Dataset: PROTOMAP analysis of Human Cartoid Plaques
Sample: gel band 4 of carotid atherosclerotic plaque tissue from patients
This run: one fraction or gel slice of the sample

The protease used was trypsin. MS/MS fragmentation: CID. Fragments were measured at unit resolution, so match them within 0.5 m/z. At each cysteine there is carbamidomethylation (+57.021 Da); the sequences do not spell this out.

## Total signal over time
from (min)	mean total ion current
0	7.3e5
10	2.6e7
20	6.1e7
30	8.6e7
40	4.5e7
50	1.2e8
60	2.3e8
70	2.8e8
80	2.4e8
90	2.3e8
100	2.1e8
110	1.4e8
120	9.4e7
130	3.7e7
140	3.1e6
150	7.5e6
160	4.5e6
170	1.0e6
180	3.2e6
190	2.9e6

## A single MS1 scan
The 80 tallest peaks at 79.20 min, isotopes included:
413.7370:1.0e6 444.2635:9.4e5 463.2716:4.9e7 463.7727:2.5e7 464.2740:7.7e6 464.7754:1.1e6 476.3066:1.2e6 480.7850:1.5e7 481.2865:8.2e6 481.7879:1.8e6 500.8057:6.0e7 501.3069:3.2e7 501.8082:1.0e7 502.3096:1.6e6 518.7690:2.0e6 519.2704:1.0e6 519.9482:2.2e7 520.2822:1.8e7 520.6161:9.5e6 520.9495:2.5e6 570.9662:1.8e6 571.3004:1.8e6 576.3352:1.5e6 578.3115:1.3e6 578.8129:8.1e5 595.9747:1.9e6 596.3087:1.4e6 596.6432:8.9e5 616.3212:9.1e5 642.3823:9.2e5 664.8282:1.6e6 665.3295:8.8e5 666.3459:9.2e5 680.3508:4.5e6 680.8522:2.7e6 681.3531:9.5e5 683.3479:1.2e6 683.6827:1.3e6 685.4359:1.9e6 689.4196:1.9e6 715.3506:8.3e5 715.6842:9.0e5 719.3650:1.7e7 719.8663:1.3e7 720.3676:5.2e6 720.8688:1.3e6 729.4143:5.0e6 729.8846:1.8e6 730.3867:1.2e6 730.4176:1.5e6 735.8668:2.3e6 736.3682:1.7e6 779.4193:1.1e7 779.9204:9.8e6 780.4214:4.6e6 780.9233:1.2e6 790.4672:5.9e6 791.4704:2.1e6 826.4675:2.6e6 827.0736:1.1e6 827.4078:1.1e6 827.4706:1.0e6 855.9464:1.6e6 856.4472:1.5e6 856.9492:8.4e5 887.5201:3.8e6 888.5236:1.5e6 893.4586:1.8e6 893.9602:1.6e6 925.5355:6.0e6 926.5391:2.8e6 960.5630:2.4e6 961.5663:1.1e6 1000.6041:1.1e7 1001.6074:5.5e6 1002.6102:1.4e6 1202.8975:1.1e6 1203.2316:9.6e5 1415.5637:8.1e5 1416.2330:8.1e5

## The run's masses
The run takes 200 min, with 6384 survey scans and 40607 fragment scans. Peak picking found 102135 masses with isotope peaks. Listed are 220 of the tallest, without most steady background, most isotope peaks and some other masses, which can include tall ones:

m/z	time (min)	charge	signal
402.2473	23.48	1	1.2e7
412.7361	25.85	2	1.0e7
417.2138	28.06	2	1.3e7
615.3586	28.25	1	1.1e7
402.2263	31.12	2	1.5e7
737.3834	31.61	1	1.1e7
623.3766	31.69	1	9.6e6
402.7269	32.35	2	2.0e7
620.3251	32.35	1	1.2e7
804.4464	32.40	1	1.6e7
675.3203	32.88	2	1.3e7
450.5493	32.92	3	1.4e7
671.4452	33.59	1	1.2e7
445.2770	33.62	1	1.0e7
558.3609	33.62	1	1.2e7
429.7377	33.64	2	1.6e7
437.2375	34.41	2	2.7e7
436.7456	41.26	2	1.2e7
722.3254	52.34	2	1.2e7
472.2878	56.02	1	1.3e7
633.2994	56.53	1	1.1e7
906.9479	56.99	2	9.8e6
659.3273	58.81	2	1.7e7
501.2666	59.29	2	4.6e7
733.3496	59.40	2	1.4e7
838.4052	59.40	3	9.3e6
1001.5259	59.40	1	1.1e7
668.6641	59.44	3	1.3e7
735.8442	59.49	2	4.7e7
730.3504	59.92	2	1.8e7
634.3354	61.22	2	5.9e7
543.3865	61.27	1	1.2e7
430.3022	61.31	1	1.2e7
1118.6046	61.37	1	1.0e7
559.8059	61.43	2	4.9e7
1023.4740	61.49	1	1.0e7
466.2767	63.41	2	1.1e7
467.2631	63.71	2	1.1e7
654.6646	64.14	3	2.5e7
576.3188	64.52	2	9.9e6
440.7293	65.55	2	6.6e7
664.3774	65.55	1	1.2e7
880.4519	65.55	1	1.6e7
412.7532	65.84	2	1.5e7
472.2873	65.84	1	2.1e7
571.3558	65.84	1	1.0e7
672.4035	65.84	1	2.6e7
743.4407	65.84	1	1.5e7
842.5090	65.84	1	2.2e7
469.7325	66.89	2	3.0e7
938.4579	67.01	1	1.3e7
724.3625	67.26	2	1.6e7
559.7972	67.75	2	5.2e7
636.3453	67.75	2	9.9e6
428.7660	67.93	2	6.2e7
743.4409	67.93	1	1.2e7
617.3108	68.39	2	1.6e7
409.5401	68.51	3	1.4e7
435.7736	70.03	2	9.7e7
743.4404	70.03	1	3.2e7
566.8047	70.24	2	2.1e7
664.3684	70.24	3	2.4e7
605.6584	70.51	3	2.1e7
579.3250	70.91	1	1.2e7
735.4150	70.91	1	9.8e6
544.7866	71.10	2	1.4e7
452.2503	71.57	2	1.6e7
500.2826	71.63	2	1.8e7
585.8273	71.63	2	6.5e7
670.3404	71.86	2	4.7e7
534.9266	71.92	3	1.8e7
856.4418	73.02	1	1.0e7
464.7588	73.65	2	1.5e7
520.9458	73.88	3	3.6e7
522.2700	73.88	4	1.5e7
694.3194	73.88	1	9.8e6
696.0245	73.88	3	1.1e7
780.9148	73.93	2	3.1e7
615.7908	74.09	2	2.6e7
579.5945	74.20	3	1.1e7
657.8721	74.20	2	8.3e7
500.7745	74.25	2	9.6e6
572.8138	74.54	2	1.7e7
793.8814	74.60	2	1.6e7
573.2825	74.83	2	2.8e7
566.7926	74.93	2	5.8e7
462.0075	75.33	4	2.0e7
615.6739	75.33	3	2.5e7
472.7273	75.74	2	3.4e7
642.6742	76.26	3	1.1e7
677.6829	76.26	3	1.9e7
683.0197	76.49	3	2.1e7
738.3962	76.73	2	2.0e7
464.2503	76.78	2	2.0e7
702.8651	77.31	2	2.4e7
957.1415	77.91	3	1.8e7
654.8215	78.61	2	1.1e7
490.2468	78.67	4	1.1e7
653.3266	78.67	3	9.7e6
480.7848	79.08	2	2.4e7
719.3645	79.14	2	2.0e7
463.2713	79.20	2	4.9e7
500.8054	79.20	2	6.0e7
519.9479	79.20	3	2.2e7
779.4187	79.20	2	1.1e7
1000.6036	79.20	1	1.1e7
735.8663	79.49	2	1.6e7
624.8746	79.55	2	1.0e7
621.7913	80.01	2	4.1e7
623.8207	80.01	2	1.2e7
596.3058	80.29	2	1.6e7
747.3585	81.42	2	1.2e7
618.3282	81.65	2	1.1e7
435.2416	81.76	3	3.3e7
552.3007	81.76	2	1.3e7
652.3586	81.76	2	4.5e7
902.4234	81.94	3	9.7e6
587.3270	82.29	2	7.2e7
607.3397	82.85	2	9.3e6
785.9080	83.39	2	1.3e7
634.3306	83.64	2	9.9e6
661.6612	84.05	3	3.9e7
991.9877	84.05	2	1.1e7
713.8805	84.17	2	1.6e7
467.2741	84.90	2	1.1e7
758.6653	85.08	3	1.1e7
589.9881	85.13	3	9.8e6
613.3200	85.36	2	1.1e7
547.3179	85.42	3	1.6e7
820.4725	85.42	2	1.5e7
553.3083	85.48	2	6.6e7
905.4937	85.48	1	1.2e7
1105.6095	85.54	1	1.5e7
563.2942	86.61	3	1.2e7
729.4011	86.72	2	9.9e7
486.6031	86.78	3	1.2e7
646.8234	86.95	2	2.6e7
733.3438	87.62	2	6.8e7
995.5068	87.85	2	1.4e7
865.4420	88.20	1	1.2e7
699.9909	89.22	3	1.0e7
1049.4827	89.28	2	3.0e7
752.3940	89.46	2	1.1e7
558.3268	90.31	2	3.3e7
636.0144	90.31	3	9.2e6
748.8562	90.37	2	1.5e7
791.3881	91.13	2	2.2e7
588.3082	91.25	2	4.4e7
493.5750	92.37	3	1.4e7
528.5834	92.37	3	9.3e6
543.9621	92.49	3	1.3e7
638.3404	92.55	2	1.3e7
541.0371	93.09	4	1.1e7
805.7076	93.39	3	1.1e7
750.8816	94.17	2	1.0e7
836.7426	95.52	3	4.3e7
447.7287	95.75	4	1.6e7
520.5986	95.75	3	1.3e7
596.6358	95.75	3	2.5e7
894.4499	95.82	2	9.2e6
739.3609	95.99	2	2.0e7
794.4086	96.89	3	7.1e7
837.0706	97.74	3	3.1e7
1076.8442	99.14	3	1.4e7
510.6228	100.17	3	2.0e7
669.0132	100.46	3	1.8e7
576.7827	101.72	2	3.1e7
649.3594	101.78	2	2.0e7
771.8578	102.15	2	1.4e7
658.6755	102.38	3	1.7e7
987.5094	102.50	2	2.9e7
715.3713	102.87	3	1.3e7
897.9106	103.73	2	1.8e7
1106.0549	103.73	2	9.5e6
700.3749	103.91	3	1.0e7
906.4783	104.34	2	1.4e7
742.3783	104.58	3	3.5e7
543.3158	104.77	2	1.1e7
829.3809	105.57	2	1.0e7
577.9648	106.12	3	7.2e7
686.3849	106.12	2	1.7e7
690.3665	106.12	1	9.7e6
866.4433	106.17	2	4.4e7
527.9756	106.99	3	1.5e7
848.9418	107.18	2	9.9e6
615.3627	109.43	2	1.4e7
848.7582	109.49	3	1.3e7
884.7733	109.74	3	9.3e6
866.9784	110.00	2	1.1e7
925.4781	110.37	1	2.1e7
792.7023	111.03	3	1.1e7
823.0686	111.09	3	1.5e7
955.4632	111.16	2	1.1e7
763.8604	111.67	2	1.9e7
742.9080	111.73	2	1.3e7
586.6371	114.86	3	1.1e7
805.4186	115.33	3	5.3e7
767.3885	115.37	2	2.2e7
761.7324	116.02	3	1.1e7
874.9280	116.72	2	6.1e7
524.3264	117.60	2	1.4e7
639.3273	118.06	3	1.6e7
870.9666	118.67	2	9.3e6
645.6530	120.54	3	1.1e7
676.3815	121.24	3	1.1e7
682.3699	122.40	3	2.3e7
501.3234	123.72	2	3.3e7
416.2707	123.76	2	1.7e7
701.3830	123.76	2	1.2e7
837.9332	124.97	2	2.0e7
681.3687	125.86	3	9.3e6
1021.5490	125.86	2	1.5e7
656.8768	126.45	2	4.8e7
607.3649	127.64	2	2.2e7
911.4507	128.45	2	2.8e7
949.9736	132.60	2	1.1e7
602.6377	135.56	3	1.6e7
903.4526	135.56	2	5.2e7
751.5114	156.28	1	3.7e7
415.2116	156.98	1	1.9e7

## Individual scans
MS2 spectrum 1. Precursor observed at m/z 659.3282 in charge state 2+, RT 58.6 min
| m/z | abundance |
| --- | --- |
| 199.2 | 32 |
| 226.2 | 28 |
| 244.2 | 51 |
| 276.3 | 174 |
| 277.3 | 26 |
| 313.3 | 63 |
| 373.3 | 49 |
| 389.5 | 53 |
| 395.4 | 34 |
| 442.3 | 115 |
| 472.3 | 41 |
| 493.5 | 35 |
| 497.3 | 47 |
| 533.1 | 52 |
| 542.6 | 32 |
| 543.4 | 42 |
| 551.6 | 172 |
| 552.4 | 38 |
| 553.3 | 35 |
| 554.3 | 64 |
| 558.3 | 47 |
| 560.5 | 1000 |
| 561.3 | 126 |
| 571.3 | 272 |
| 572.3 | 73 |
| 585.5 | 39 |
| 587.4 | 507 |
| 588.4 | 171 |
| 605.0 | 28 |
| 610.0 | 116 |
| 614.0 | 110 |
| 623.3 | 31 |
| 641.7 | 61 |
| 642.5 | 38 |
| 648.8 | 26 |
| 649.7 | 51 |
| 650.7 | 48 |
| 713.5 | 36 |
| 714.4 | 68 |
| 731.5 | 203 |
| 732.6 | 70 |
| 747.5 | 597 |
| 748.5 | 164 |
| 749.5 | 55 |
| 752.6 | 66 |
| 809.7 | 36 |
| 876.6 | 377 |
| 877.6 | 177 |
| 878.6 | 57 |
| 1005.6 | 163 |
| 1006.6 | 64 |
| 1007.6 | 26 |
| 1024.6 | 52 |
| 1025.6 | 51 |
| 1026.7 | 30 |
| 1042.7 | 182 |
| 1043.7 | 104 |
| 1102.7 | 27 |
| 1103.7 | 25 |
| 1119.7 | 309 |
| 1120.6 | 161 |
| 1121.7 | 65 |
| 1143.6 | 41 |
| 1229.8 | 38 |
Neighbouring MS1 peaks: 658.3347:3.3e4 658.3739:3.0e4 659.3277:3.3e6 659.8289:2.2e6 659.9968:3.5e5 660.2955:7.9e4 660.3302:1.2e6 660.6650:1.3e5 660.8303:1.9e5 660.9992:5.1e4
Best candidate: VVNEECPTITR
How sure: 99%
Protein: Adipocyte enhancer-binding protein 1 (AEBP1, Q8IUX7)
Identified fragments: 560.5 y(9) 2+, 747.5 y(6), 587.4 y(5), 876.6 y(7), 1119.7 y(9), 571.3 b(5), 731.5 b(6), 1042.7 b(9), 877.6 y(7) isotope, 276.3 y(2), 551.6 y(9)-H2O 2+, 588.4 y(5) isotope, 748.5 y(6) isotope, 1005.6 y(8), 1120.6 y(9) isotope, 610.0 y(10) 2+, 442.3 b(4), 1043.7 b(9) isotope, 572.3 b(5) isotope, 732.6 b(6) isotope, 714.4 b(6)-NH3, 1006.6 y(8) isotope, 554.3 b(5)-NH3, 313.3 b(3), 389.5 y(3), 1024.6 b(9)-H2O, 543.4 a(5), 1143.6 b(10), 472.3 y(4)-H2O, 713.5 b(6)-H2O, 199.2 b(2)

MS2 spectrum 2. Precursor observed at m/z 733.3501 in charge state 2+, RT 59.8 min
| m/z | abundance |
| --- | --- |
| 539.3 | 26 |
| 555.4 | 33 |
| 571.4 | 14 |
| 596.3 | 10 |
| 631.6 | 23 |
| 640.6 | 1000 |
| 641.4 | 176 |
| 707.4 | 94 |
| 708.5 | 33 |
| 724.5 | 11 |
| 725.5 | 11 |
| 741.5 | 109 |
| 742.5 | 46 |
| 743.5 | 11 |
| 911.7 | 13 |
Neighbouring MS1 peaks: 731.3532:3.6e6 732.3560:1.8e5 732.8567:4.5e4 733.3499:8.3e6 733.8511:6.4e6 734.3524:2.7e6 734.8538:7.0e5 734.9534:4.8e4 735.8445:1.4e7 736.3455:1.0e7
Best candidate: GEP[Oxidation]GPTGLP[Oxidation]GPP[Oxidation]GER
How sure: 30%
Protein: Collagen alpha-1(I) chain (COL1A1, P02452), if the peptide is right
Identified fragments: 640.6 y(13) 2+, 741.5 y(7), 707.4 b(8)-H2O, 742.5 y(7) isotope, 555.4 b(6), 708.5 b(8)-H2O isotope, 631.6 y(13)-H2O 2+

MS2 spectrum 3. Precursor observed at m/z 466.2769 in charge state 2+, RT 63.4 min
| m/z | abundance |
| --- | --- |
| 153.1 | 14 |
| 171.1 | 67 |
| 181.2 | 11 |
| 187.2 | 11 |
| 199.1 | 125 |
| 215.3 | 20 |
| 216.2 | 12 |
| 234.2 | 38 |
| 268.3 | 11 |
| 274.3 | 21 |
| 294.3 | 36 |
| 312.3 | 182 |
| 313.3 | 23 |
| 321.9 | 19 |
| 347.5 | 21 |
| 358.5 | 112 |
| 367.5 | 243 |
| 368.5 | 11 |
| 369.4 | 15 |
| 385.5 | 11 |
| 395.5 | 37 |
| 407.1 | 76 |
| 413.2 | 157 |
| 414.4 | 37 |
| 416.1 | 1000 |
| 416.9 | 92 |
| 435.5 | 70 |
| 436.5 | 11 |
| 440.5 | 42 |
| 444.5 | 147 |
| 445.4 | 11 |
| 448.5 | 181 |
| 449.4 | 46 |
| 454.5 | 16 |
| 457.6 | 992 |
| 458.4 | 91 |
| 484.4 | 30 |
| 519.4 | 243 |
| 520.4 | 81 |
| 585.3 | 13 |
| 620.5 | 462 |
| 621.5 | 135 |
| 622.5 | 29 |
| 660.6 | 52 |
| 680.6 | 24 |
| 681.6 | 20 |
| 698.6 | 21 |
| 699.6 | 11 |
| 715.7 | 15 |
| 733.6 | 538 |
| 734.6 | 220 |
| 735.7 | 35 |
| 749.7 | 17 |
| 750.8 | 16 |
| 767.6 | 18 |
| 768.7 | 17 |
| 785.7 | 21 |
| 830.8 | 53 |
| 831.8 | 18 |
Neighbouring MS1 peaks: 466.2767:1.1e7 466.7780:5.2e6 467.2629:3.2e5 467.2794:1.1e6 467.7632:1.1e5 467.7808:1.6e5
Best candidate: TPLTATLSK
How sure: 99%
Protein: Immunoglobulin heavy constant alpha 1 (IGHA1, P01876)
Identified fragments: 416.1 y(8) 2+, 457.6 p-H2O 2+, 733.6 y(7), 620.5 y(6), 367.5 y(7) 2+, 519.4 y(5), 734.6 y(7) isotope, 312.3 b(3), 448.5 y(4), 413.2 b(4), 621.5 y(6) isotope, 199.1 b(2), 358.5 y(7)-H2O 2+, 520.4 y(5) isotope, 171.1 a(2), 449.4 y(4) isotope, 234.2 y(2), 414.4 b(4) isotope, 395.5 b(4)-H2O, 294.3 b(3)-H2O, 484.4 b(5), 680.6 b(7)-H2O, 698.6 b(7), 347.5 y(3), 699.6 b(7) isotope

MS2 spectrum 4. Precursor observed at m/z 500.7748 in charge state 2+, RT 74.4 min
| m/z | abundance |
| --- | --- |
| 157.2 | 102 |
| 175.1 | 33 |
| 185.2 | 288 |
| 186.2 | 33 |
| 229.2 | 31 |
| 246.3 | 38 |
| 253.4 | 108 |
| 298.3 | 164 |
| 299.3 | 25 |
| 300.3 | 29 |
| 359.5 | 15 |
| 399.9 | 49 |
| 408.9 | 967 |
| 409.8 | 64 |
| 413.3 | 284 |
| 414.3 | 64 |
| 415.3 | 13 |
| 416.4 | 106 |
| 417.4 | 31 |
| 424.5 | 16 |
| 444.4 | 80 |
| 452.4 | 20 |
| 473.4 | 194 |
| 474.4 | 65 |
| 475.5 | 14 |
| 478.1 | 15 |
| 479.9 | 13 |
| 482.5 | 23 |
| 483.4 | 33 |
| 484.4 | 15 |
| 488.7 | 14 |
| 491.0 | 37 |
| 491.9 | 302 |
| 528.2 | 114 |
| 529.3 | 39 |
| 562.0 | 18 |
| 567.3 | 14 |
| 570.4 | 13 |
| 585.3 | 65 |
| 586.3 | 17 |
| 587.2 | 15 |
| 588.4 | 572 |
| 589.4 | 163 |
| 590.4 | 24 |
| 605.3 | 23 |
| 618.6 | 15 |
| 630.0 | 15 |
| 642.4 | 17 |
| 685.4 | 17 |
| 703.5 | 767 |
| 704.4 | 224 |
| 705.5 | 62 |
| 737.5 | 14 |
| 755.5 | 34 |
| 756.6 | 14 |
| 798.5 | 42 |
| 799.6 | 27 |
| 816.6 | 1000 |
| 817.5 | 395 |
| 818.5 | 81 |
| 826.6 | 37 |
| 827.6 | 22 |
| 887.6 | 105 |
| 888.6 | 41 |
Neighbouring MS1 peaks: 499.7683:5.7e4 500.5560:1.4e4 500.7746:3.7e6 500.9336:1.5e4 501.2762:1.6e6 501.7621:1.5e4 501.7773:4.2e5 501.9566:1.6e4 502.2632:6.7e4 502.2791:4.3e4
Best candidate: LALDN[Deamidated]GGLAR
How sure: 99%
Protein: Inter-alpha-trypsin inhibitor heavy chain H4 (ITIH4, Q14624)
Identified fragments: 816.6 y(8), 408.9 y(8) 2+, 703.5 y(7), 588.4 y(6), 817.5 y(8) isotope, 491.9 p-H2O 2+, 185.2 b(2), 413.3 b(4), 704.4 y(7) isotope, 473.4 y(5), 298.3 b(3), 589.4 y(6) isotope, 528.2 b(5), 416.4 y(4), 887.6 y(9), 157.2 y(1)-H2O or a(2), 444.4 y(9) 2+, 474.4 y(5) isotope, 585.3 b(6), 414.3 b(4) isotope, 888.6 y(9) isotope, 529.3 b(5) isotope, 246.3 y(2), 826.6 b(9), 755.5 b(8), 175.1 y(1), 229.2 y(2)-NH3, 417.4 y(4) isotope, 827.6 b(9) isotope, 642.4 b(7), 586.3 b(6) isotope, 756.6 b(8) isotope

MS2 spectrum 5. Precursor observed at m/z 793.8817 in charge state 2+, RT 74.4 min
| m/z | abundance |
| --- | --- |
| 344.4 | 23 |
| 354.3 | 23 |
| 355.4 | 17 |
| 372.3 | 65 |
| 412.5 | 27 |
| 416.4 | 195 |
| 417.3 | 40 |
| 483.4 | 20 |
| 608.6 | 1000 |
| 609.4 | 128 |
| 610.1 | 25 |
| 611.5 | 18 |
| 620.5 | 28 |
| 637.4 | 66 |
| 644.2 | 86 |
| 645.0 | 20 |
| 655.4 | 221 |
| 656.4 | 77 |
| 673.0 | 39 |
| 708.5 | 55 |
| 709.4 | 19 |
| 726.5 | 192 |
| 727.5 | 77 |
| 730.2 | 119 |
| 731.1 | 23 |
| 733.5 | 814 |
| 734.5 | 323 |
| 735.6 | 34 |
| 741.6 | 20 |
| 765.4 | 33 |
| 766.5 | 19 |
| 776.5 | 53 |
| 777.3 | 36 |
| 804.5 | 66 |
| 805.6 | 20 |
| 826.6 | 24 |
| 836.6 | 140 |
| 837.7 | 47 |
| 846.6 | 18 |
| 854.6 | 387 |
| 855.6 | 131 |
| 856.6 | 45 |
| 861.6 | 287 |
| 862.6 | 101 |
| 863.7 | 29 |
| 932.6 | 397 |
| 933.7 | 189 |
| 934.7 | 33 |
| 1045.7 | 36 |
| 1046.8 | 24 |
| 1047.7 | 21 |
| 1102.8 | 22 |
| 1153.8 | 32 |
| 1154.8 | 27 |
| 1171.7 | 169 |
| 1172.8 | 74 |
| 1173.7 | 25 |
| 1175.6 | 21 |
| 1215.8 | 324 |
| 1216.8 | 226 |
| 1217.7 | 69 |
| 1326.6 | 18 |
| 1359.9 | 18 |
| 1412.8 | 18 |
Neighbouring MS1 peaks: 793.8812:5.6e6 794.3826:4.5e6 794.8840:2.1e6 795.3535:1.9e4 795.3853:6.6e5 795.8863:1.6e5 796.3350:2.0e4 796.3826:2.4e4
Best candidate: VQALEEANNDLENK
How sure: 90%
Protein: Keratin, type I cytoskeletal 9 (KRT9, P35527) (or a close relative), a common contaminant
Identified fragments: 372.3 y(3)-H2O, 1175.6 y(10), 741.6 b(7), 1326.6 b(12)

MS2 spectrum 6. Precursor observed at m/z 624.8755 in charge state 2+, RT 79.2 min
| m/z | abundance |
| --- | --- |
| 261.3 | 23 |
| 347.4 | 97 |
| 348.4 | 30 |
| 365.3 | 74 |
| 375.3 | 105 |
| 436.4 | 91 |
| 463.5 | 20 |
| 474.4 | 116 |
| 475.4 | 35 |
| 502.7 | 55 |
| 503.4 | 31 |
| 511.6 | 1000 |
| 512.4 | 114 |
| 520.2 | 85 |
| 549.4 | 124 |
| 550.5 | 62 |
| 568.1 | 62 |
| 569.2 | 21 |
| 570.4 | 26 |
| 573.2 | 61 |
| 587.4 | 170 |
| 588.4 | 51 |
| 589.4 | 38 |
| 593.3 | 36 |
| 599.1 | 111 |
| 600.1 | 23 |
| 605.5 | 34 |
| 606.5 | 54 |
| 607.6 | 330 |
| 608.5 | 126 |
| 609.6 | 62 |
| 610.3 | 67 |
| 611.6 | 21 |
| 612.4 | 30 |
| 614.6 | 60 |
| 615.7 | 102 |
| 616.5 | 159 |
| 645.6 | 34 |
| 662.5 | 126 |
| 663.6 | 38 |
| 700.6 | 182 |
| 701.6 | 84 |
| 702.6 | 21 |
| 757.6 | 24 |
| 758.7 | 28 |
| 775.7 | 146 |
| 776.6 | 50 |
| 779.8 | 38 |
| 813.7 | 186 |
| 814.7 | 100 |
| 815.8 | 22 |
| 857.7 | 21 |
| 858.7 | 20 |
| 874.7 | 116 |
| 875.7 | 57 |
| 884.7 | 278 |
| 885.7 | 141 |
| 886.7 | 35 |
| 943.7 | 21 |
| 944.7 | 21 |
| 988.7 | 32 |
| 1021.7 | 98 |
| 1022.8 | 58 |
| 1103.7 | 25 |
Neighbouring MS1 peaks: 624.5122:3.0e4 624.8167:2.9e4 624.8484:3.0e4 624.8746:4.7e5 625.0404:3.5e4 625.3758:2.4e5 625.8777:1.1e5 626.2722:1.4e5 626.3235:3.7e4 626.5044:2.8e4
Best candidate: NLHALILVNNK
How sure: 99%
Protein: Decorin (DCN, P07585)
Identified fragments: 511.6 y(9) 2+, 884.7 y(8), 813.7 y(7), 700.6 y(6), 587.4 y(5), 775.7 b(7), 885.7 y(8) isotope, 662.5 b(6), 549.4 b(5), 474.4 y(4), 874.7 b(8), 375.3 y(3), 814.7 y(7) isotope, 1021.7 y(9), 347.4 b(3)-H2O, 436.4 b(4), 701.6 y(6) isotope, 365.3 b(3), 568.1 y(10) 2+, 1022.8 y(9) isotope, 875.7 b(8) isotope, 588.4 y(5) isotope, 776.6 b(7) isotope, 663.6 b(6) isotope, 475.4 y(4) isotope, 645.6 b(6)-NH3, 988.7 b(9), 758.7 b(7)-NH3, 570.4 y(5)-NH3, 757.6 b(7)-H2O, 261.3 y(2), 857.7 b(8)-NH3

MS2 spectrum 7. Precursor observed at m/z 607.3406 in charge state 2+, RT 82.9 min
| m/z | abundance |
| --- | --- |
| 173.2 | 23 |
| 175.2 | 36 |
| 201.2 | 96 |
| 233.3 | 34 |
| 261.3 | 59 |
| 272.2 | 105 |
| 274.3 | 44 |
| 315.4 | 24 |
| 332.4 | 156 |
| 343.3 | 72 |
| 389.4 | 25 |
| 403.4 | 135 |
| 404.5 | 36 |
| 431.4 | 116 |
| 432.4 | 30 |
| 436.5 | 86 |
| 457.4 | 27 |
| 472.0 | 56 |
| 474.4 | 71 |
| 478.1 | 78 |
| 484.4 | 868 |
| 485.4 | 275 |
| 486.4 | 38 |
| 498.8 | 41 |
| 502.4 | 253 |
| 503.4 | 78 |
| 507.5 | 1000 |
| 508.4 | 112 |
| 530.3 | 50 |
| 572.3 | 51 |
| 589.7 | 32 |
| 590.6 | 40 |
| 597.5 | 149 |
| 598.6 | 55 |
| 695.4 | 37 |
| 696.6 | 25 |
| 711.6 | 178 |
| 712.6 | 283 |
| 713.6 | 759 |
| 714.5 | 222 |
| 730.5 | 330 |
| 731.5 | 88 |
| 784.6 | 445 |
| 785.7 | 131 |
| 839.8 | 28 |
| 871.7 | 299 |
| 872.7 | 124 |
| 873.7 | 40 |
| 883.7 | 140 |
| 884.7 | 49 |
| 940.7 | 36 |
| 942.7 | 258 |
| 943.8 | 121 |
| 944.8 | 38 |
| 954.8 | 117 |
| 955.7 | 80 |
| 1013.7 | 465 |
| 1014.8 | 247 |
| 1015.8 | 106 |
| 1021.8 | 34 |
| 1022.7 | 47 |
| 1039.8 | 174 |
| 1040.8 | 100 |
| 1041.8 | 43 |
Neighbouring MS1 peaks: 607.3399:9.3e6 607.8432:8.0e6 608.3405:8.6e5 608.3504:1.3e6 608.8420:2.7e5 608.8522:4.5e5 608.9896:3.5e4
Best candidate: TVAACNLPIVR
How sure: 99%
Protein: Protein AMBP (AMBP, P02760)
Identified fragments: 507.5 y(9) 2+, 484.4 y(4), 713.6 b(7)-NH3, 1013.7 y(9), 730.5 b(7), 871.7 y(7), 712.6 b(7)-H2O, 942.7 y(8), 1014.8 y(9) isotope, 714.5 b(7)-NH3 isotope, 711.6 y(6), 1039.8 b(10), 597.5 y(5), 872.7 y(7) isotope, 943.8 y(8) isotope, 272.2 b(3), 1040.8 b(10) isotope, 201.2 b(2), 731.5 b(7) isotope, 436.5 y(7) 2+, 503.4 b(5), 343.3 b(4), 472.0 y(8) 2+, 1022.7 b(10)-NH3, 274.3 y(2), 940.7 b(9), 175.2 y(1), 1021.8 b(10)-H2O, 315.4 a(4), 173.2 a(2)

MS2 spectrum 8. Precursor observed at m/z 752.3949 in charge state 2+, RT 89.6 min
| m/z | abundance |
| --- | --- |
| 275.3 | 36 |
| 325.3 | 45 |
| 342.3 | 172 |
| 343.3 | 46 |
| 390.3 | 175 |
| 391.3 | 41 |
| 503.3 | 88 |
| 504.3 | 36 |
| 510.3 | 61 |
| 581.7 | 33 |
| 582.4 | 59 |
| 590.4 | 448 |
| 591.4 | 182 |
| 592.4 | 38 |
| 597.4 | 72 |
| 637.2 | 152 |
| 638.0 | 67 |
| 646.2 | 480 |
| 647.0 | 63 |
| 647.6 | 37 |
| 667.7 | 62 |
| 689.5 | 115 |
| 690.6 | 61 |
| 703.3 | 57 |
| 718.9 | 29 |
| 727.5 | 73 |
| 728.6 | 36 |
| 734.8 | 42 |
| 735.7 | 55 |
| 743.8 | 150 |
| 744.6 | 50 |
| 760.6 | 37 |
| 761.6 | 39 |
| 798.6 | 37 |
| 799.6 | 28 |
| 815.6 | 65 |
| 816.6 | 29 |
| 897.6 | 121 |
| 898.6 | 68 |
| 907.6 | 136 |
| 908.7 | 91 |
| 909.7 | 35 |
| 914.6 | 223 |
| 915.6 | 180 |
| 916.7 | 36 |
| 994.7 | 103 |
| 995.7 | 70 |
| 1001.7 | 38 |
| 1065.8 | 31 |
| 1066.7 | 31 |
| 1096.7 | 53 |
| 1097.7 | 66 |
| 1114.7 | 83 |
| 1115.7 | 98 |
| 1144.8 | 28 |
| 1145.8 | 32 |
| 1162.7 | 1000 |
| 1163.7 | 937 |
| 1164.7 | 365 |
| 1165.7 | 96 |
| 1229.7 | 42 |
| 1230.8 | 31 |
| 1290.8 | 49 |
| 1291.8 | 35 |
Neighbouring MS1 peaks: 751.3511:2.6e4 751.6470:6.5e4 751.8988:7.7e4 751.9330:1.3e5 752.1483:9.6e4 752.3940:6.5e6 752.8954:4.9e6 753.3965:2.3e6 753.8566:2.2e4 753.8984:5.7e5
Best candidate: ELM[Oxidation]ILKEQNNQK
How sure: 90%
Protein: Liprin-alpha-1 (PPFIA1, Q13136)
Identified fragments: 390.3 b(3), 743.8 p-H2O 2+, 1115.7 b(9), 503.3 y(4) or b(4), 1114.7 y(9), 727.5 b(6)-NH3, 1096.7 y(9)-H2O, 1229.7 b(10), 391.3 b(3) isotope, 728.6 b(6)-NH3 isotope, 275.3 y(2), 1230.8 b(10) isotope

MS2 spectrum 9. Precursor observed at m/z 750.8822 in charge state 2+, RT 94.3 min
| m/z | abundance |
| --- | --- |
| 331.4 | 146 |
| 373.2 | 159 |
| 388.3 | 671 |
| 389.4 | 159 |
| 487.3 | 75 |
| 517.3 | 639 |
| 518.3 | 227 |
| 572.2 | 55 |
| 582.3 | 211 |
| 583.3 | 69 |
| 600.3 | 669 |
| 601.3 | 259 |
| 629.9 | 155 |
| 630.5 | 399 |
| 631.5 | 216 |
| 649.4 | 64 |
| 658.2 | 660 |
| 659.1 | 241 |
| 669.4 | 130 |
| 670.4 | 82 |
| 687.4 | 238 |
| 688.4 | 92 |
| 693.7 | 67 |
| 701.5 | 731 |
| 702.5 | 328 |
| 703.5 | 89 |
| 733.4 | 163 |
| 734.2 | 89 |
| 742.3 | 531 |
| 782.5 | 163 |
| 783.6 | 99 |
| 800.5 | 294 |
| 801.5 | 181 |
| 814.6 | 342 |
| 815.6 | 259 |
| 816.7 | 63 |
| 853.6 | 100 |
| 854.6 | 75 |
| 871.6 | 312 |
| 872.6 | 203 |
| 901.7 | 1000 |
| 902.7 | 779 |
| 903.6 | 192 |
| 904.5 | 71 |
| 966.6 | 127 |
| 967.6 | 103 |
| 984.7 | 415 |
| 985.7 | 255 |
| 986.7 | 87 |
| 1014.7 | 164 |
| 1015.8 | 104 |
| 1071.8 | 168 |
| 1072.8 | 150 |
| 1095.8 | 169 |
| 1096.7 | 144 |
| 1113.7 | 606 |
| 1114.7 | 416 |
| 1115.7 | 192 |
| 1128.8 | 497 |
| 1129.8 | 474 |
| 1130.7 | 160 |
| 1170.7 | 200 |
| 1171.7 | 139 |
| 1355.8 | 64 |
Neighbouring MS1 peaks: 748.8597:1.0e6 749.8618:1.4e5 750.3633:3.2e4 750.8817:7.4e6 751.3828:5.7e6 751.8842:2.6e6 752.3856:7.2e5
Best candidate: DAGEGGLSLAIEGPSK
How sure: 99%
Protein: Filamin-A (FLNA, P21333)
Identified fragments: 901.7 y(9), 701.5 y(7), 388.3 y(4), 600.3 b(7), 658.2 y(14) 2+, 517.3 y(5), 1113.7 b(12), 742.3 p-H2O 2+, 1128.8 y(12), 1114.7 b(12) isotope, 984.7 b(11), 630.5 y(6), 814.6 y(8), 702.5 y(7) isotope, 871.6 b(10), 800.5 b(9), 601.3 b(7) isotope, 985.7 b(11) isotope, 687.4 b(8), 518.3 y(5) isotope, 631.5 y(6) isotope, 582.3 b(7)-H2O, 872.6 b(10) isotope, 1170.7 b(13), 801.5 b(9) isotope, 1071.8 y(11), 1014.7 y(10), 782.5 b(9)-H2O, 373.2 b(4), 389.4 y(4) isotope, 331.4 y(3), 1171.7 b(13) isotope, 669.4 b(8)-H2O, 966.6 b(11)-H2O, 1015.8 y(10) isotope, 853.6 b(10)-H2O, 783.6 b(9)-H2O isotope, 688.4 b(8) isotope, 487.3 b(6), 693.7 y(15) 2+

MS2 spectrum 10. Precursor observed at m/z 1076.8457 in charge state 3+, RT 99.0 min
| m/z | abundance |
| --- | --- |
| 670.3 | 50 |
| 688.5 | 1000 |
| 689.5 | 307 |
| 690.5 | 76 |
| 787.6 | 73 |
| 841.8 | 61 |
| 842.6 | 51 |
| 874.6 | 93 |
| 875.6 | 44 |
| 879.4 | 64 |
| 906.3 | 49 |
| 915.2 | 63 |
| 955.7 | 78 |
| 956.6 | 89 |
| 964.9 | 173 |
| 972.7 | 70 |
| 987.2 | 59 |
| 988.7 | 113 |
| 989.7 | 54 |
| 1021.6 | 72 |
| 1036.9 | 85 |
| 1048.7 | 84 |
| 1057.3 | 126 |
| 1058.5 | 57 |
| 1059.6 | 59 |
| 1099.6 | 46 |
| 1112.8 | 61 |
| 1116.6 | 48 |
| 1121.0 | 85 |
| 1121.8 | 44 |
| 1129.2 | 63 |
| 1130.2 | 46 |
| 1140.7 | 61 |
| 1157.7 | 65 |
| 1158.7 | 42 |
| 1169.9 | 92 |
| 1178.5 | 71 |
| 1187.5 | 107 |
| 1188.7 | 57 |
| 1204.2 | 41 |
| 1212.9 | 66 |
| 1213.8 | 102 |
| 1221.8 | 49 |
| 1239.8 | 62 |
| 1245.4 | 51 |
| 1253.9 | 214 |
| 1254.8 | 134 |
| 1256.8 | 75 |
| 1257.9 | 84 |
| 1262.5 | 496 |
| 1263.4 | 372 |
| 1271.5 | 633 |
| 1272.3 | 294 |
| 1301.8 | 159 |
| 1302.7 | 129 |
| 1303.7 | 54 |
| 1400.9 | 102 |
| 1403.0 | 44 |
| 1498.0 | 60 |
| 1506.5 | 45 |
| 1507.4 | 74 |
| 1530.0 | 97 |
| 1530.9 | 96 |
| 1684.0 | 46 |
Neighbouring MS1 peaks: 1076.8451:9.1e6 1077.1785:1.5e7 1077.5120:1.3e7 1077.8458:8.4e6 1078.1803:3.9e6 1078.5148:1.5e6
Best candidate: QKQEEESLGQVTDQVEVNAQNSVPDEEAK
How sure: 99%
Protein: Caldesmon (CALD1, Q05682)
Identified fragments: 688.5 y(6), 1271.5 b(23) 2+, 1262.5 b(23)-H2O 2+, 689.5 y(6) isotope, 964.9 b(17) 2+, 1301.8 y(12), 1302.7 y(12) isotope, 1057.3 b(19) 2+, 988.7 y(9), 1187.5 y(11), 1400.9 y(13), 1530.0 y(14), 1530.9 y(14) isotope, 874.6 y(8), 1121.0 b(20) 2+ or y(21)-NH3 2+, 1036.9 y(19) 2+, 1256.8 b(11), 787.6 y(7), 1178.5 b(21) 2+, 972.7 b(8), 1157.7 b(10), 879.4 y(16) 2+, 915.2 b(16) 2+, 1129.2 y(21) 2+, 1239.8 b(11)-NH3, 1140.7 b(10)-NH3, 987.2 y(18) 2+, 1188.7 y(11) isotope, 989.7 y(9) isotope, 1221.8 b(22) 2+, 1116.6 y(10), 1506.5 b(27) 2+, 875.6 y(8) isotope, 1158.7 b(10) isotope

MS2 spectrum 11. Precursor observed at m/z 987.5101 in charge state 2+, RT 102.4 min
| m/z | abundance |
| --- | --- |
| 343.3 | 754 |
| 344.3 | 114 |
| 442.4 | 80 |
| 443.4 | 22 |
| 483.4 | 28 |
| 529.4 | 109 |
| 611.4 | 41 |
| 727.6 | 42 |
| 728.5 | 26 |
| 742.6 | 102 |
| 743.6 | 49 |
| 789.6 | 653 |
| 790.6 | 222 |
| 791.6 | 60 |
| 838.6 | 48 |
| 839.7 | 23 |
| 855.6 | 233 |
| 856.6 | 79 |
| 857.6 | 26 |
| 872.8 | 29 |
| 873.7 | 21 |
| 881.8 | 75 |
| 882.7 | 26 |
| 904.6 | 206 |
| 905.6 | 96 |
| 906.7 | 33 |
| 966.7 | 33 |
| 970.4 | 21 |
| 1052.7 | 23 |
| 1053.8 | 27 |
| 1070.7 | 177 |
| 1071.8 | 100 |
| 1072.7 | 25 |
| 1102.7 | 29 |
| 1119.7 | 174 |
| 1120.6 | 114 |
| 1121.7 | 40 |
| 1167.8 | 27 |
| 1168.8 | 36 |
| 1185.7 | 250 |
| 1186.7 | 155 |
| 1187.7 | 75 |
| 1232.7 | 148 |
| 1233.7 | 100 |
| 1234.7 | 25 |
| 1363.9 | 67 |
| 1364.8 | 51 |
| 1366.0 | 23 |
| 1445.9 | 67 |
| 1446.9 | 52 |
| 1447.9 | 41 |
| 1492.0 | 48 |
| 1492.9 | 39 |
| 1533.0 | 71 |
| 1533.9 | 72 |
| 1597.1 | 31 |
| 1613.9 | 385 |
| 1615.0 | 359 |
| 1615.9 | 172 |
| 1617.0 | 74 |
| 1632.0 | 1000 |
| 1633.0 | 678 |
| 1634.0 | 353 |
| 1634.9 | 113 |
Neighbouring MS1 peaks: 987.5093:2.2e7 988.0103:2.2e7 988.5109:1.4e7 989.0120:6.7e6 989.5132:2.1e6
Best candidate: LVQAAQMLQSDPYSVPAR
How sure: 99%
Protein: Vinculin (VCL, P18206)
Identified fragments: 1632.0 b(15), 343.3 y(3), 1633.0 b(15) isotope, 789.6 y(7), 1613.9 b(15)-H2O, 1615.0 b(15)-H2O isotope, 1185.7 b(11), 855.6 b(8), 790.6 y(7) isotope, 904.6 y(8), 1070.7 b(10), 1119.7 y(10), 1186.7 b(11) isotope, 1232.7 y(11), 1120.6 y(10) isotope, 529.4 y(5), 742.6 b(7), 1071.8 b(10) isotope, 1233.7 y(11) isotope, 905.6 y(8) isotope, 442.4 y(4), 856.6 b(8) isotope, 881.8 y(16) 2+, 1533.9 b(14) isotope, 1533.0 b(14), 1445.9 b(13), 1363.9 y(12), 1446.9 b(13) isotope, 1364.8 y(12) isotope, 743.6 b(7) isotope, 838.6 b(8)-NH3, 611.4 b(6), 1168.8 b(11)-NH3, 966.7 b(9)-NH3, 1102.7 y(10)-NH3, 483.4 b(5), 1167.8 b(11)-H2O, 1053.8 b(10)-NH3, 839.7 b(8)-NH3 isotope, 1052.7 b(10)-H2O, 443.4 y(4) isotope

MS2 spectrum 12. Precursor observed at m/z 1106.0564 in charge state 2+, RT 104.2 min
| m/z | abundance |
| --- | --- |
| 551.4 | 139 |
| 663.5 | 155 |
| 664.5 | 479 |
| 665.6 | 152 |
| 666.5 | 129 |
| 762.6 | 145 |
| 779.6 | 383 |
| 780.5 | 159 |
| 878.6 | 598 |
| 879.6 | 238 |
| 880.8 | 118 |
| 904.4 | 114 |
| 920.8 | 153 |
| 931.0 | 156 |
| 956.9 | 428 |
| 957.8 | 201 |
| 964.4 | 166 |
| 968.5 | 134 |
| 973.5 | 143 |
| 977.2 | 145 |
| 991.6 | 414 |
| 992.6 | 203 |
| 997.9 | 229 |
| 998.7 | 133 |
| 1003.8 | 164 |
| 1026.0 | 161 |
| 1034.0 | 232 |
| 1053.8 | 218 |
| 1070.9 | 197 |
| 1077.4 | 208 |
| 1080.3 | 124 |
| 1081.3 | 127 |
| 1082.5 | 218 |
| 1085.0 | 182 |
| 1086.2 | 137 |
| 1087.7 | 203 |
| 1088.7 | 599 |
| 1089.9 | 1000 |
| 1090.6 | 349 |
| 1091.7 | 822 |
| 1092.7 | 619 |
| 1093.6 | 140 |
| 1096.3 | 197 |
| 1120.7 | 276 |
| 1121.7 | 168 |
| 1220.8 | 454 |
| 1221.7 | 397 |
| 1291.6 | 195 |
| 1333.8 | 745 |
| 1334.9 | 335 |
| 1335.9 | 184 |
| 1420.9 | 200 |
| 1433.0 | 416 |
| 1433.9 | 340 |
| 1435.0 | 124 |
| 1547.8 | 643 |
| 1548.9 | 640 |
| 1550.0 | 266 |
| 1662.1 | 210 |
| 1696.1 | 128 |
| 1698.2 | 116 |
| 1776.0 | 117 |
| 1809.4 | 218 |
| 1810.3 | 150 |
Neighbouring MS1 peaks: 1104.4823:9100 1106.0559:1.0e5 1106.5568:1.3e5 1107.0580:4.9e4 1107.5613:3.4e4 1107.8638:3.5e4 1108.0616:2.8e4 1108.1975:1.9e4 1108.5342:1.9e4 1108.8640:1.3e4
Best candidate: LGEHNIDVLEGNEQFINAAK
How sure: 99%
Protein: Trypsin (P00761, Sus scrofa), a common contaminant
Identified fragments: 1091.7 y(10), 1333.8 y(12), 1547.8 y(14), 1092.7 y(10) isotope, 878.6 b(8), 664.5 b(6), 1220.8 y(11), 956.9 y(17) 2+, 1433.0 y(13), 991.6 b(9), 1221.7 y(11) isotope, 779.6 b(7), 1433.9 y(13) isotope, 1334.9 y(12) isotope, 1120.7 b(10), 879.6 b(8) isotope, 992.6 b(9) isotope, 1420.9 b(13), 1121.7 b(10) isotope, 780.5 b(7) isotope, 663.5 y(6), 665.6 b(6) isotope, 551.4 b(5)

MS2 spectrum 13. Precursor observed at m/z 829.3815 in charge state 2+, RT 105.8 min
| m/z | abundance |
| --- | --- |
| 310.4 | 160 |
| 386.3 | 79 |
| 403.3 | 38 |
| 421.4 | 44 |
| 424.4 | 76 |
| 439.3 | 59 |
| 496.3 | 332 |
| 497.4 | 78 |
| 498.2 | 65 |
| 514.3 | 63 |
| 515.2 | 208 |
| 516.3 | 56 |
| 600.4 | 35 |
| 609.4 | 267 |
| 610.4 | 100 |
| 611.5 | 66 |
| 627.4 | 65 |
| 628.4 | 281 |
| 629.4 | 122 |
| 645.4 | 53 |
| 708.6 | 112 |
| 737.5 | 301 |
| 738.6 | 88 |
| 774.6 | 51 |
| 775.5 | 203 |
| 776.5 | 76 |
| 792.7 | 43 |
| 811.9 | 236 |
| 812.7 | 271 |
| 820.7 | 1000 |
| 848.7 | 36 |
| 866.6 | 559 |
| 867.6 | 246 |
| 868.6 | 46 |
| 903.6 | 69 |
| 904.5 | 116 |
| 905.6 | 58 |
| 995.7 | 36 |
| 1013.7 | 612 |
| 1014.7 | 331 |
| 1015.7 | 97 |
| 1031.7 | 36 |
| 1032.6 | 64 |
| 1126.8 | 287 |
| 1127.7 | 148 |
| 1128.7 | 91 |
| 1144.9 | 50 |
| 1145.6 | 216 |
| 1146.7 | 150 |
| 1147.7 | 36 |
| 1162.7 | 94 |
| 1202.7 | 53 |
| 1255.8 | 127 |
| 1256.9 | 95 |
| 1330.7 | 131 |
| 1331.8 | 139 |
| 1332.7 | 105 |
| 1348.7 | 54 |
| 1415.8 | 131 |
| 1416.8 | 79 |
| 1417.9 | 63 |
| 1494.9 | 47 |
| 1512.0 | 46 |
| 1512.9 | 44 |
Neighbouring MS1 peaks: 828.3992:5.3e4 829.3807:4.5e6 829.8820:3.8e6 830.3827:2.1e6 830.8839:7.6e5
Best candidate: QNCELFEQLGEYK
How sure: 99%
Protein: Albumin (ALB, P02768)
Identified fragments: 820.7 p-H2O 2+, 1013.7 y(8), 866.6 y(7), 496.3 y(4), 1014.7 y(8) isotope, 737.5 y(6), 1126.8 y(9), 628.4 b(5)-NH3, 609.4 y(5), 867.6 y(7) isotope, 1145.6 b(9)-NH3, 515.2 b(4)-NH3, 775.5 b(6)-NH3, 310.4 y(2), 1146.7 b(9)-NH3 isotope, 1127.7 y(9) isotope, 1330.7 b(11)-H2O, 1415.8 y(11), 1255.8 y(10), 629.4 b(5)-NH3 isotope, 904.5 b(7)-NH3, 708.6 y(11) 2+, 610.4 y(5) isotope, 1256.9 y(10) isotope, 1162.7 b(9), 738.6 y(6) isotope, 386.3 b(3)-NH3, 1416.8 y(11) isotope, 497.4 y(4) isotope, 776.5 b(6)-NH3 isotope, 903.6 b(7)-H2O, 627.4 b(5)-H2O, 1032.6 b(8)-NH3, 514.3 b(4)-H2O, 439.3 y(3), 905.6 b(7)-NH3 isotope, 516.3 b(4)-NH3 isotope, 1348.7 b(11), 645.4 b(5), 1202.7 b(10)-NH3, 774.6 b(6)-H2O, 1494.9 b(12)-NH3, 421.4 y(3)-H2O, 403.3 b(3), 1031.7 b(8)-H2O, 848.7 y(7)-H2O, 995.7 y(8)-H2O

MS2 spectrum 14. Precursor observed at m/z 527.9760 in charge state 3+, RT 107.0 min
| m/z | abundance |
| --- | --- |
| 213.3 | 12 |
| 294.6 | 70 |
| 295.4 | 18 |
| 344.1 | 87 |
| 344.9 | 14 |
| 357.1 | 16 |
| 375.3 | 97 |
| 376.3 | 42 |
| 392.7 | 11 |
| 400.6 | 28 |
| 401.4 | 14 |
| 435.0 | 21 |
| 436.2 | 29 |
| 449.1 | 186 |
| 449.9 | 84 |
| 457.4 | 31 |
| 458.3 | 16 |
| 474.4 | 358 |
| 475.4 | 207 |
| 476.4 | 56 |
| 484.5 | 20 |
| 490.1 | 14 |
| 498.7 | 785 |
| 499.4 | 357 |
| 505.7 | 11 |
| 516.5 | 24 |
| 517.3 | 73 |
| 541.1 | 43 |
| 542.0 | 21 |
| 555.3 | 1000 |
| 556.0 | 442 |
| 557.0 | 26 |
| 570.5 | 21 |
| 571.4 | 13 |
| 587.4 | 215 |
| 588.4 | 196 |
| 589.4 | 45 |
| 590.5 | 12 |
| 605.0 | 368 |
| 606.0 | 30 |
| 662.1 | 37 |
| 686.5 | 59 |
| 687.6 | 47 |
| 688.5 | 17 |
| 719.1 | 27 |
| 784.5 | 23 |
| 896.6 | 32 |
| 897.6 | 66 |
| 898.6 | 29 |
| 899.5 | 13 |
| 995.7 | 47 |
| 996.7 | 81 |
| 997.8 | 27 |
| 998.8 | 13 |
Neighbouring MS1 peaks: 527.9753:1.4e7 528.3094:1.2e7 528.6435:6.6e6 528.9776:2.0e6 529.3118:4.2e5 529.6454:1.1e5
Best candidate: GLQHLYALVLVNNK
How sure: 99%
Protein: Biglycan (BGN, P21810)
Identified fragments: 555.3 b(10) 2+, 498.7 b(9) 2+, 474.4 y(4), 587.4 y(5), 449.1 b(8) 2+, 375.3 y(3), 344.1 y(6) 2+, 686.5 y(6), 995.7 b(9), 896.6 b(8), 457.4 y(4)-NH3, 400.6 y(7) 2+, 570.5 y(5)-NH3

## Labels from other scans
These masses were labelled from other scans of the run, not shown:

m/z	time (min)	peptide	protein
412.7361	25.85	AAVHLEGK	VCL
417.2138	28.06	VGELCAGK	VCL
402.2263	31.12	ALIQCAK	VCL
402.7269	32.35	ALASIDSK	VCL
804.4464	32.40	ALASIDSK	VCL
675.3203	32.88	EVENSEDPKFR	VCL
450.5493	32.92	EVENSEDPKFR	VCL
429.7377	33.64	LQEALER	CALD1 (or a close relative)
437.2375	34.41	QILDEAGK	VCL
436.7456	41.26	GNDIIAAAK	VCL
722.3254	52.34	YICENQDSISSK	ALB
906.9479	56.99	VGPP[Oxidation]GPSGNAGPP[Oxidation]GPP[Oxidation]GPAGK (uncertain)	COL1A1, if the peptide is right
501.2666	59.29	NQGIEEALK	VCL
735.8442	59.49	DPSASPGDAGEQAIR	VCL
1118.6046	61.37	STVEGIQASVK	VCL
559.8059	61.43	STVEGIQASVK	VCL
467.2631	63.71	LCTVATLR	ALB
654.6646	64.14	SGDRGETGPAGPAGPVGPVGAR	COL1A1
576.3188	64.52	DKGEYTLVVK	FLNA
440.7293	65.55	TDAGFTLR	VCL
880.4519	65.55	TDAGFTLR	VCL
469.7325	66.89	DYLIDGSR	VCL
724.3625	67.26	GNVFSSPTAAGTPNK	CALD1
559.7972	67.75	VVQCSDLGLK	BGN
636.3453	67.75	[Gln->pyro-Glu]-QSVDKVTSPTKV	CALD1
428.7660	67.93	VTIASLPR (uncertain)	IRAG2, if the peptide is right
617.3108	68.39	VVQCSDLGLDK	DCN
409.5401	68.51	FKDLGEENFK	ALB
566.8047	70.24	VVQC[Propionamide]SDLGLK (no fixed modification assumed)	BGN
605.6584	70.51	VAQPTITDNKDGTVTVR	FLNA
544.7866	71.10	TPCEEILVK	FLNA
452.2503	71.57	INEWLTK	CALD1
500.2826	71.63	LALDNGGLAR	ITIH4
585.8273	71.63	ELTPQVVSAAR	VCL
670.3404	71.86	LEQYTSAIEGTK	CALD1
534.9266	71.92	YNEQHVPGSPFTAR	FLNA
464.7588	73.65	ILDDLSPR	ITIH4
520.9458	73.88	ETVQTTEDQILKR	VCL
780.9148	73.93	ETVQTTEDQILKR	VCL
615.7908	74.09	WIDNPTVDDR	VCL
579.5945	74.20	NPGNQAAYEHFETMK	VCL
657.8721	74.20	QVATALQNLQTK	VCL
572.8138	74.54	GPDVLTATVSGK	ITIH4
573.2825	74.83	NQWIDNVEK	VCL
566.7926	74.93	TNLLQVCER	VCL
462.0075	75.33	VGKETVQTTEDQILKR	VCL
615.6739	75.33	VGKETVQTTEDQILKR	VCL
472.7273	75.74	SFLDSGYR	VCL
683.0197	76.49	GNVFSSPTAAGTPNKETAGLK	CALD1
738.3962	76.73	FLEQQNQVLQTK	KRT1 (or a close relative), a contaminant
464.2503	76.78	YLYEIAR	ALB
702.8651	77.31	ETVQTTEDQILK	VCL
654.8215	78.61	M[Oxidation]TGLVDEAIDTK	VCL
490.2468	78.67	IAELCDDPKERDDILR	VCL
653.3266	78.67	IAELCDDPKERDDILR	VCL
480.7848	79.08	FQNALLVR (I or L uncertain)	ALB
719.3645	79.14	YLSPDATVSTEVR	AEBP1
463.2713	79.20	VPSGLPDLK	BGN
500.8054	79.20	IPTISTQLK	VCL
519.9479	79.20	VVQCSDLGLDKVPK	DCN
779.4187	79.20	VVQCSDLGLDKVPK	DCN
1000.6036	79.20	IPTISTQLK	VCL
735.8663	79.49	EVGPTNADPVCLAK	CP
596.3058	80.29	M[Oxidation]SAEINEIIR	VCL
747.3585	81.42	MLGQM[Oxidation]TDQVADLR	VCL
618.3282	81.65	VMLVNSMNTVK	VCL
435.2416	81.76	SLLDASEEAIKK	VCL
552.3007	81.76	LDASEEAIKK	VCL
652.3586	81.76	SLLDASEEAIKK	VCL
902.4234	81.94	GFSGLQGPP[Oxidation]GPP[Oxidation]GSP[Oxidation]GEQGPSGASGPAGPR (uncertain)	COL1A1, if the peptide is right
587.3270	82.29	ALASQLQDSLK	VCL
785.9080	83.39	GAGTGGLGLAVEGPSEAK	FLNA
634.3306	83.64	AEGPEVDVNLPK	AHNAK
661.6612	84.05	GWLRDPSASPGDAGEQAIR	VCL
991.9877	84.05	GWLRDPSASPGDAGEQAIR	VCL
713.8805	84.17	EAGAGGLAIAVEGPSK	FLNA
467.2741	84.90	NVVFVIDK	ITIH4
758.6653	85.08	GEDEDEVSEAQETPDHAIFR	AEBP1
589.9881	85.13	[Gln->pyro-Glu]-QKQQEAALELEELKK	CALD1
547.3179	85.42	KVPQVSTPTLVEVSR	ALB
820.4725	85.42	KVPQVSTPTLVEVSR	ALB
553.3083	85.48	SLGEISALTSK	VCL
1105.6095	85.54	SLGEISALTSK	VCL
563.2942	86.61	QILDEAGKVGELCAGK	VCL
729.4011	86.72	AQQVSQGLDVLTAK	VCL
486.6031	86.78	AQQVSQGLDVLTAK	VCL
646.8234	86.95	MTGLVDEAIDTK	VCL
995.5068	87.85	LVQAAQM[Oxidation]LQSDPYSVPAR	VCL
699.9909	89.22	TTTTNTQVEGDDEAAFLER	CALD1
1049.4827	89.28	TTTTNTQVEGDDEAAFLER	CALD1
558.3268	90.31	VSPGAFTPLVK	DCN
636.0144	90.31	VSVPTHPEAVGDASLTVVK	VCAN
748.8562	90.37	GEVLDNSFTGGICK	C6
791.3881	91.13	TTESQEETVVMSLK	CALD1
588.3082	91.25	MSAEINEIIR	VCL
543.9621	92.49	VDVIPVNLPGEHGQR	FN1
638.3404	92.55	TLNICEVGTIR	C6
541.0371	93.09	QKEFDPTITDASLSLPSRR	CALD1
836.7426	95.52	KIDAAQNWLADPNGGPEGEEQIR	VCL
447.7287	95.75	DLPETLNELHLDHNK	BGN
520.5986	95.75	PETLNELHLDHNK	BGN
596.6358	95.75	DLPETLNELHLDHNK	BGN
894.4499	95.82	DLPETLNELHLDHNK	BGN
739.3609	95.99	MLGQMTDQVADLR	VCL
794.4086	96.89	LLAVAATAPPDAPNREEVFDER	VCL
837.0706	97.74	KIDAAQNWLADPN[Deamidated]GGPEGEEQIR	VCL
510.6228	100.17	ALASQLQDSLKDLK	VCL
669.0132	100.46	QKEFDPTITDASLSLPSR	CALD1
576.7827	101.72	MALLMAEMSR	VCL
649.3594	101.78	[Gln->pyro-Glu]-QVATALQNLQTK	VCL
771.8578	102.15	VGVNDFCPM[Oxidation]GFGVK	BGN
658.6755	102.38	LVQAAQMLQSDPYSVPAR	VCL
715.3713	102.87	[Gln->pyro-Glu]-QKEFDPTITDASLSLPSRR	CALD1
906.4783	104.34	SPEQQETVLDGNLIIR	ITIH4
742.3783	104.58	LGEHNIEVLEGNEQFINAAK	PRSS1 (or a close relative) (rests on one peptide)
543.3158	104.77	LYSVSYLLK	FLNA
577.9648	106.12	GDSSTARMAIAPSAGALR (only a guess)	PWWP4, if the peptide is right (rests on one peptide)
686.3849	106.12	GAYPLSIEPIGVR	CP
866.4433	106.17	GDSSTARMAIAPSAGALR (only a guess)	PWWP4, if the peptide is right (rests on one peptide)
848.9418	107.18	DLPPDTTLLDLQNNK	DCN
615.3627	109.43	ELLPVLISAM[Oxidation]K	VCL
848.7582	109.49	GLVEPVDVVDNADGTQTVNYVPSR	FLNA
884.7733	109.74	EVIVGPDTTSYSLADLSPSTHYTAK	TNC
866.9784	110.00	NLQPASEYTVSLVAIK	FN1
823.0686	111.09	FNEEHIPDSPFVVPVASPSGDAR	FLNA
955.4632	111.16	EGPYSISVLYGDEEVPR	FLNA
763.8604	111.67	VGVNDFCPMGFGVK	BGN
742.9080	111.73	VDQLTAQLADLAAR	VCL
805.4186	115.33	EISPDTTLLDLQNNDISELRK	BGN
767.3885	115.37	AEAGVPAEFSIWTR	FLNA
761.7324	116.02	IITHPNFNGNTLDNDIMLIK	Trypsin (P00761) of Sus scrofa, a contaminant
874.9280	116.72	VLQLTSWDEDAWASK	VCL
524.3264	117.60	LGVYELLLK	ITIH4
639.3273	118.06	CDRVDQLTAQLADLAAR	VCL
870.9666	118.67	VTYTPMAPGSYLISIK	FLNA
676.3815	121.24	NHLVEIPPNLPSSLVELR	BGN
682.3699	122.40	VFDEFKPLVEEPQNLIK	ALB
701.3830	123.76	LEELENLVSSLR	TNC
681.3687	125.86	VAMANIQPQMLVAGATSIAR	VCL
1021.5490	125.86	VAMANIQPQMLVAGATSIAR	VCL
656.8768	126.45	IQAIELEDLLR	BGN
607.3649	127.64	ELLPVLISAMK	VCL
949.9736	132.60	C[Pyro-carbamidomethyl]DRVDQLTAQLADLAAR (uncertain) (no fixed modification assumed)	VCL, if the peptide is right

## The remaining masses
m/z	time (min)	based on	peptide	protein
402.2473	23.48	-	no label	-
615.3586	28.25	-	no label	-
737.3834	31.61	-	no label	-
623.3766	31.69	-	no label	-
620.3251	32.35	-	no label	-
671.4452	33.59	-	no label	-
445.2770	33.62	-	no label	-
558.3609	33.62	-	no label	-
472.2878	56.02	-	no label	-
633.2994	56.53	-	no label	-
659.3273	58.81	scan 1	VVNEECPTITR	AEBP1
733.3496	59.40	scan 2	GEP[Oxidation]GPTGLP[Oxidation]GPP[Oxidation]GER (only a guess)	COL1A1, if the peptide is right
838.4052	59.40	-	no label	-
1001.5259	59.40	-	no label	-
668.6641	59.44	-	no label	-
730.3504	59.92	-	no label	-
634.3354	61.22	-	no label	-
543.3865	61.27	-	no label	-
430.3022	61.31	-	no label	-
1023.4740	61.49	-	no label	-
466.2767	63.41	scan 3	TPLTATLSK	IGHA1
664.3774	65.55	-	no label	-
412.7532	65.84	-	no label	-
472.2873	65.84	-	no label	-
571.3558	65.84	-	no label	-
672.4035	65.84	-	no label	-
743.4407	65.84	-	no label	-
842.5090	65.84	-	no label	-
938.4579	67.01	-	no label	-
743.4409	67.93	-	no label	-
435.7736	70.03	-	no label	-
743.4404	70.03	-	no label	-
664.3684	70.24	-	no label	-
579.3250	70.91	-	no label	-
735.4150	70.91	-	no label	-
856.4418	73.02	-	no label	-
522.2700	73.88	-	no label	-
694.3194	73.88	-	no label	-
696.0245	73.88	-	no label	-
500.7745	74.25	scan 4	LALDN[Deamidated]GGLAR	ITIH4
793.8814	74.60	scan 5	VQALEEANNDLENK	KRT9 (or a close relative), a contaminant
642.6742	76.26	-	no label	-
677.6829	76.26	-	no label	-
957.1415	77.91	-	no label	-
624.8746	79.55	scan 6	NLHALILVNNK	DCN
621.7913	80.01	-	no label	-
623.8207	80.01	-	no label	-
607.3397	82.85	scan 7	TVAACNLPIVR	AMBP
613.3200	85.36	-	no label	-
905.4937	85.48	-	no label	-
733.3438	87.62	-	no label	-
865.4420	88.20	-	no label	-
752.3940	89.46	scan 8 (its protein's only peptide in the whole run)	ELM[Oxidation]ILKEQNNQK	PPFIA1 (rests on one peptide)
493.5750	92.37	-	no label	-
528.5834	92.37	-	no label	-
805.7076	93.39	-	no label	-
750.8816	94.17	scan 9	DAGEGGLSLAIEGPSK	FLNA
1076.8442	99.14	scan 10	QKQEEESLGQVTDQVEVNAQNSVPDEEAK	CALD1
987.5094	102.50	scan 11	LVQAAQMLQSDPYSVPAR	VCL
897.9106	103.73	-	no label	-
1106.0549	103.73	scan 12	LGEHNIDVLEGNEQFINAAK	Trypsin (P00761) of Sus scrofa, a contaminant
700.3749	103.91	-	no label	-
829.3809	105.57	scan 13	QNCELFEQLGEYK	ALB
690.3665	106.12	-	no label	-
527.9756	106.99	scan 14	GLQHLYALVLVNNK	BGN
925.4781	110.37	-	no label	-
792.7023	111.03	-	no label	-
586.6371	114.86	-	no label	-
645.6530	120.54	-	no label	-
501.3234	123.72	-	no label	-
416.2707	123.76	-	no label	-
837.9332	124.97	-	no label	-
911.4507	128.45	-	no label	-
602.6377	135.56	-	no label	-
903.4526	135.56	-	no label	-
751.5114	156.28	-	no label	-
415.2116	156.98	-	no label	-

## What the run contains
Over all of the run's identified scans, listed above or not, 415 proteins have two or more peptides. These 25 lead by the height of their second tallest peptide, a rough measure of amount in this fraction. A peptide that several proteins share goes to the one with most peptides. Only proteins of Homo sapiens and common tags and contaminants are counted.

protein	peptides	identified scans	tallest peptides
Vinculin (VCL, P18206)	141	1138	9.9e7 8.3e7 8.3e7
Trypsin (P00761, Sus scrofa), a common contaminant	10	86	8.4e7 5.5e7 2.5e7
Biglycan (BGN, P21810)	39	351	5.3e7 5.2e7 4.9e7
Caldesmon (CALD1, Q05682)	70	454	4.7e7 3.0e7 3.0e7
Albumin (ALB, P02768)	48	381	2.4e7 2.3e7 2.0e7
Filamin-A (FLNA, P21333)	124	487	2.7e7 2.2e7 2.1e7
Decorin (DCN, P07585)	22	126	3.3e7 2.2e7 1.6e7
Inter-alpha-trypsin inhibitor heavy chain H4 (ITIH4, Q14624)	44	216	1.8e7 1.7e7 1.5e7
Adipocyte enhancer-binding protein 1 (AEBP1, Q8IUX7)	36	137	2.0e7 1.7e7 1.1e7
Ceruloplasmin (CP, P00450)	41	164	1.7e7 1.6e7 7.0e6
Collagen alpha-1(I) chain (COL1A1, P02452)	32	168	2.5e7 1.4e7 9.8e6
Complement component C6 (C6, P13671)	41	198	1.5e7 1.3e7 1.1e7
Fibronectin (FN1, P02751)	70	287	1.3e7 1.1e7 9.0e6
Tenascin (TNC, P24821)	77	290	1.2e7 9.3e6 8.4e6
Complement C3 (C3, P01024)	73	311	9.2e6 9.1e6 7.6e6
Versican core protein (VCAN, P13611)	19	61	9.2e6 9.1e6 8.1e6
Keratin, type II cytoskeletal 1 (KRT1, P04264), a common contaminant	40	203	2.0e7 8.7e6 7.8e6
Immunoglobulin heavy constant alpha 1 (IGHA1, P01876)	12	66	1.1e7 7.1e6 6.1e6
Collagen alpha-3(VI) chain (COL6A3, P12111)	92	304	6.7e6 6.4e6 5.9e6
Alpha-2-macroglobulin (A2M, P01023)	51	156	8.7e6 6.3e6 3.7e6
Actin, cytoplasmic 2 (ACTG1, P63261)	18	61	8.8e6 6.3e6 4.9e6
Integrin beta-1 (ITGB1, P05556)	23	101	6.6e6 6.2e6 4.2e6
Nidogen-2 (NID2, Q14112)	33	113	8.3e6 6.1e6 5.6e6
Neuroblast differentiation-associated protein AHNAK (AHNAK, Q09666)	188	401	9.9e6 6.0e6 5.4e6
Keratin, type I cytoskeletal 10 (KRT10, P13645), a common contaminant	32	101	6.7e6 5.8e6 4.1e6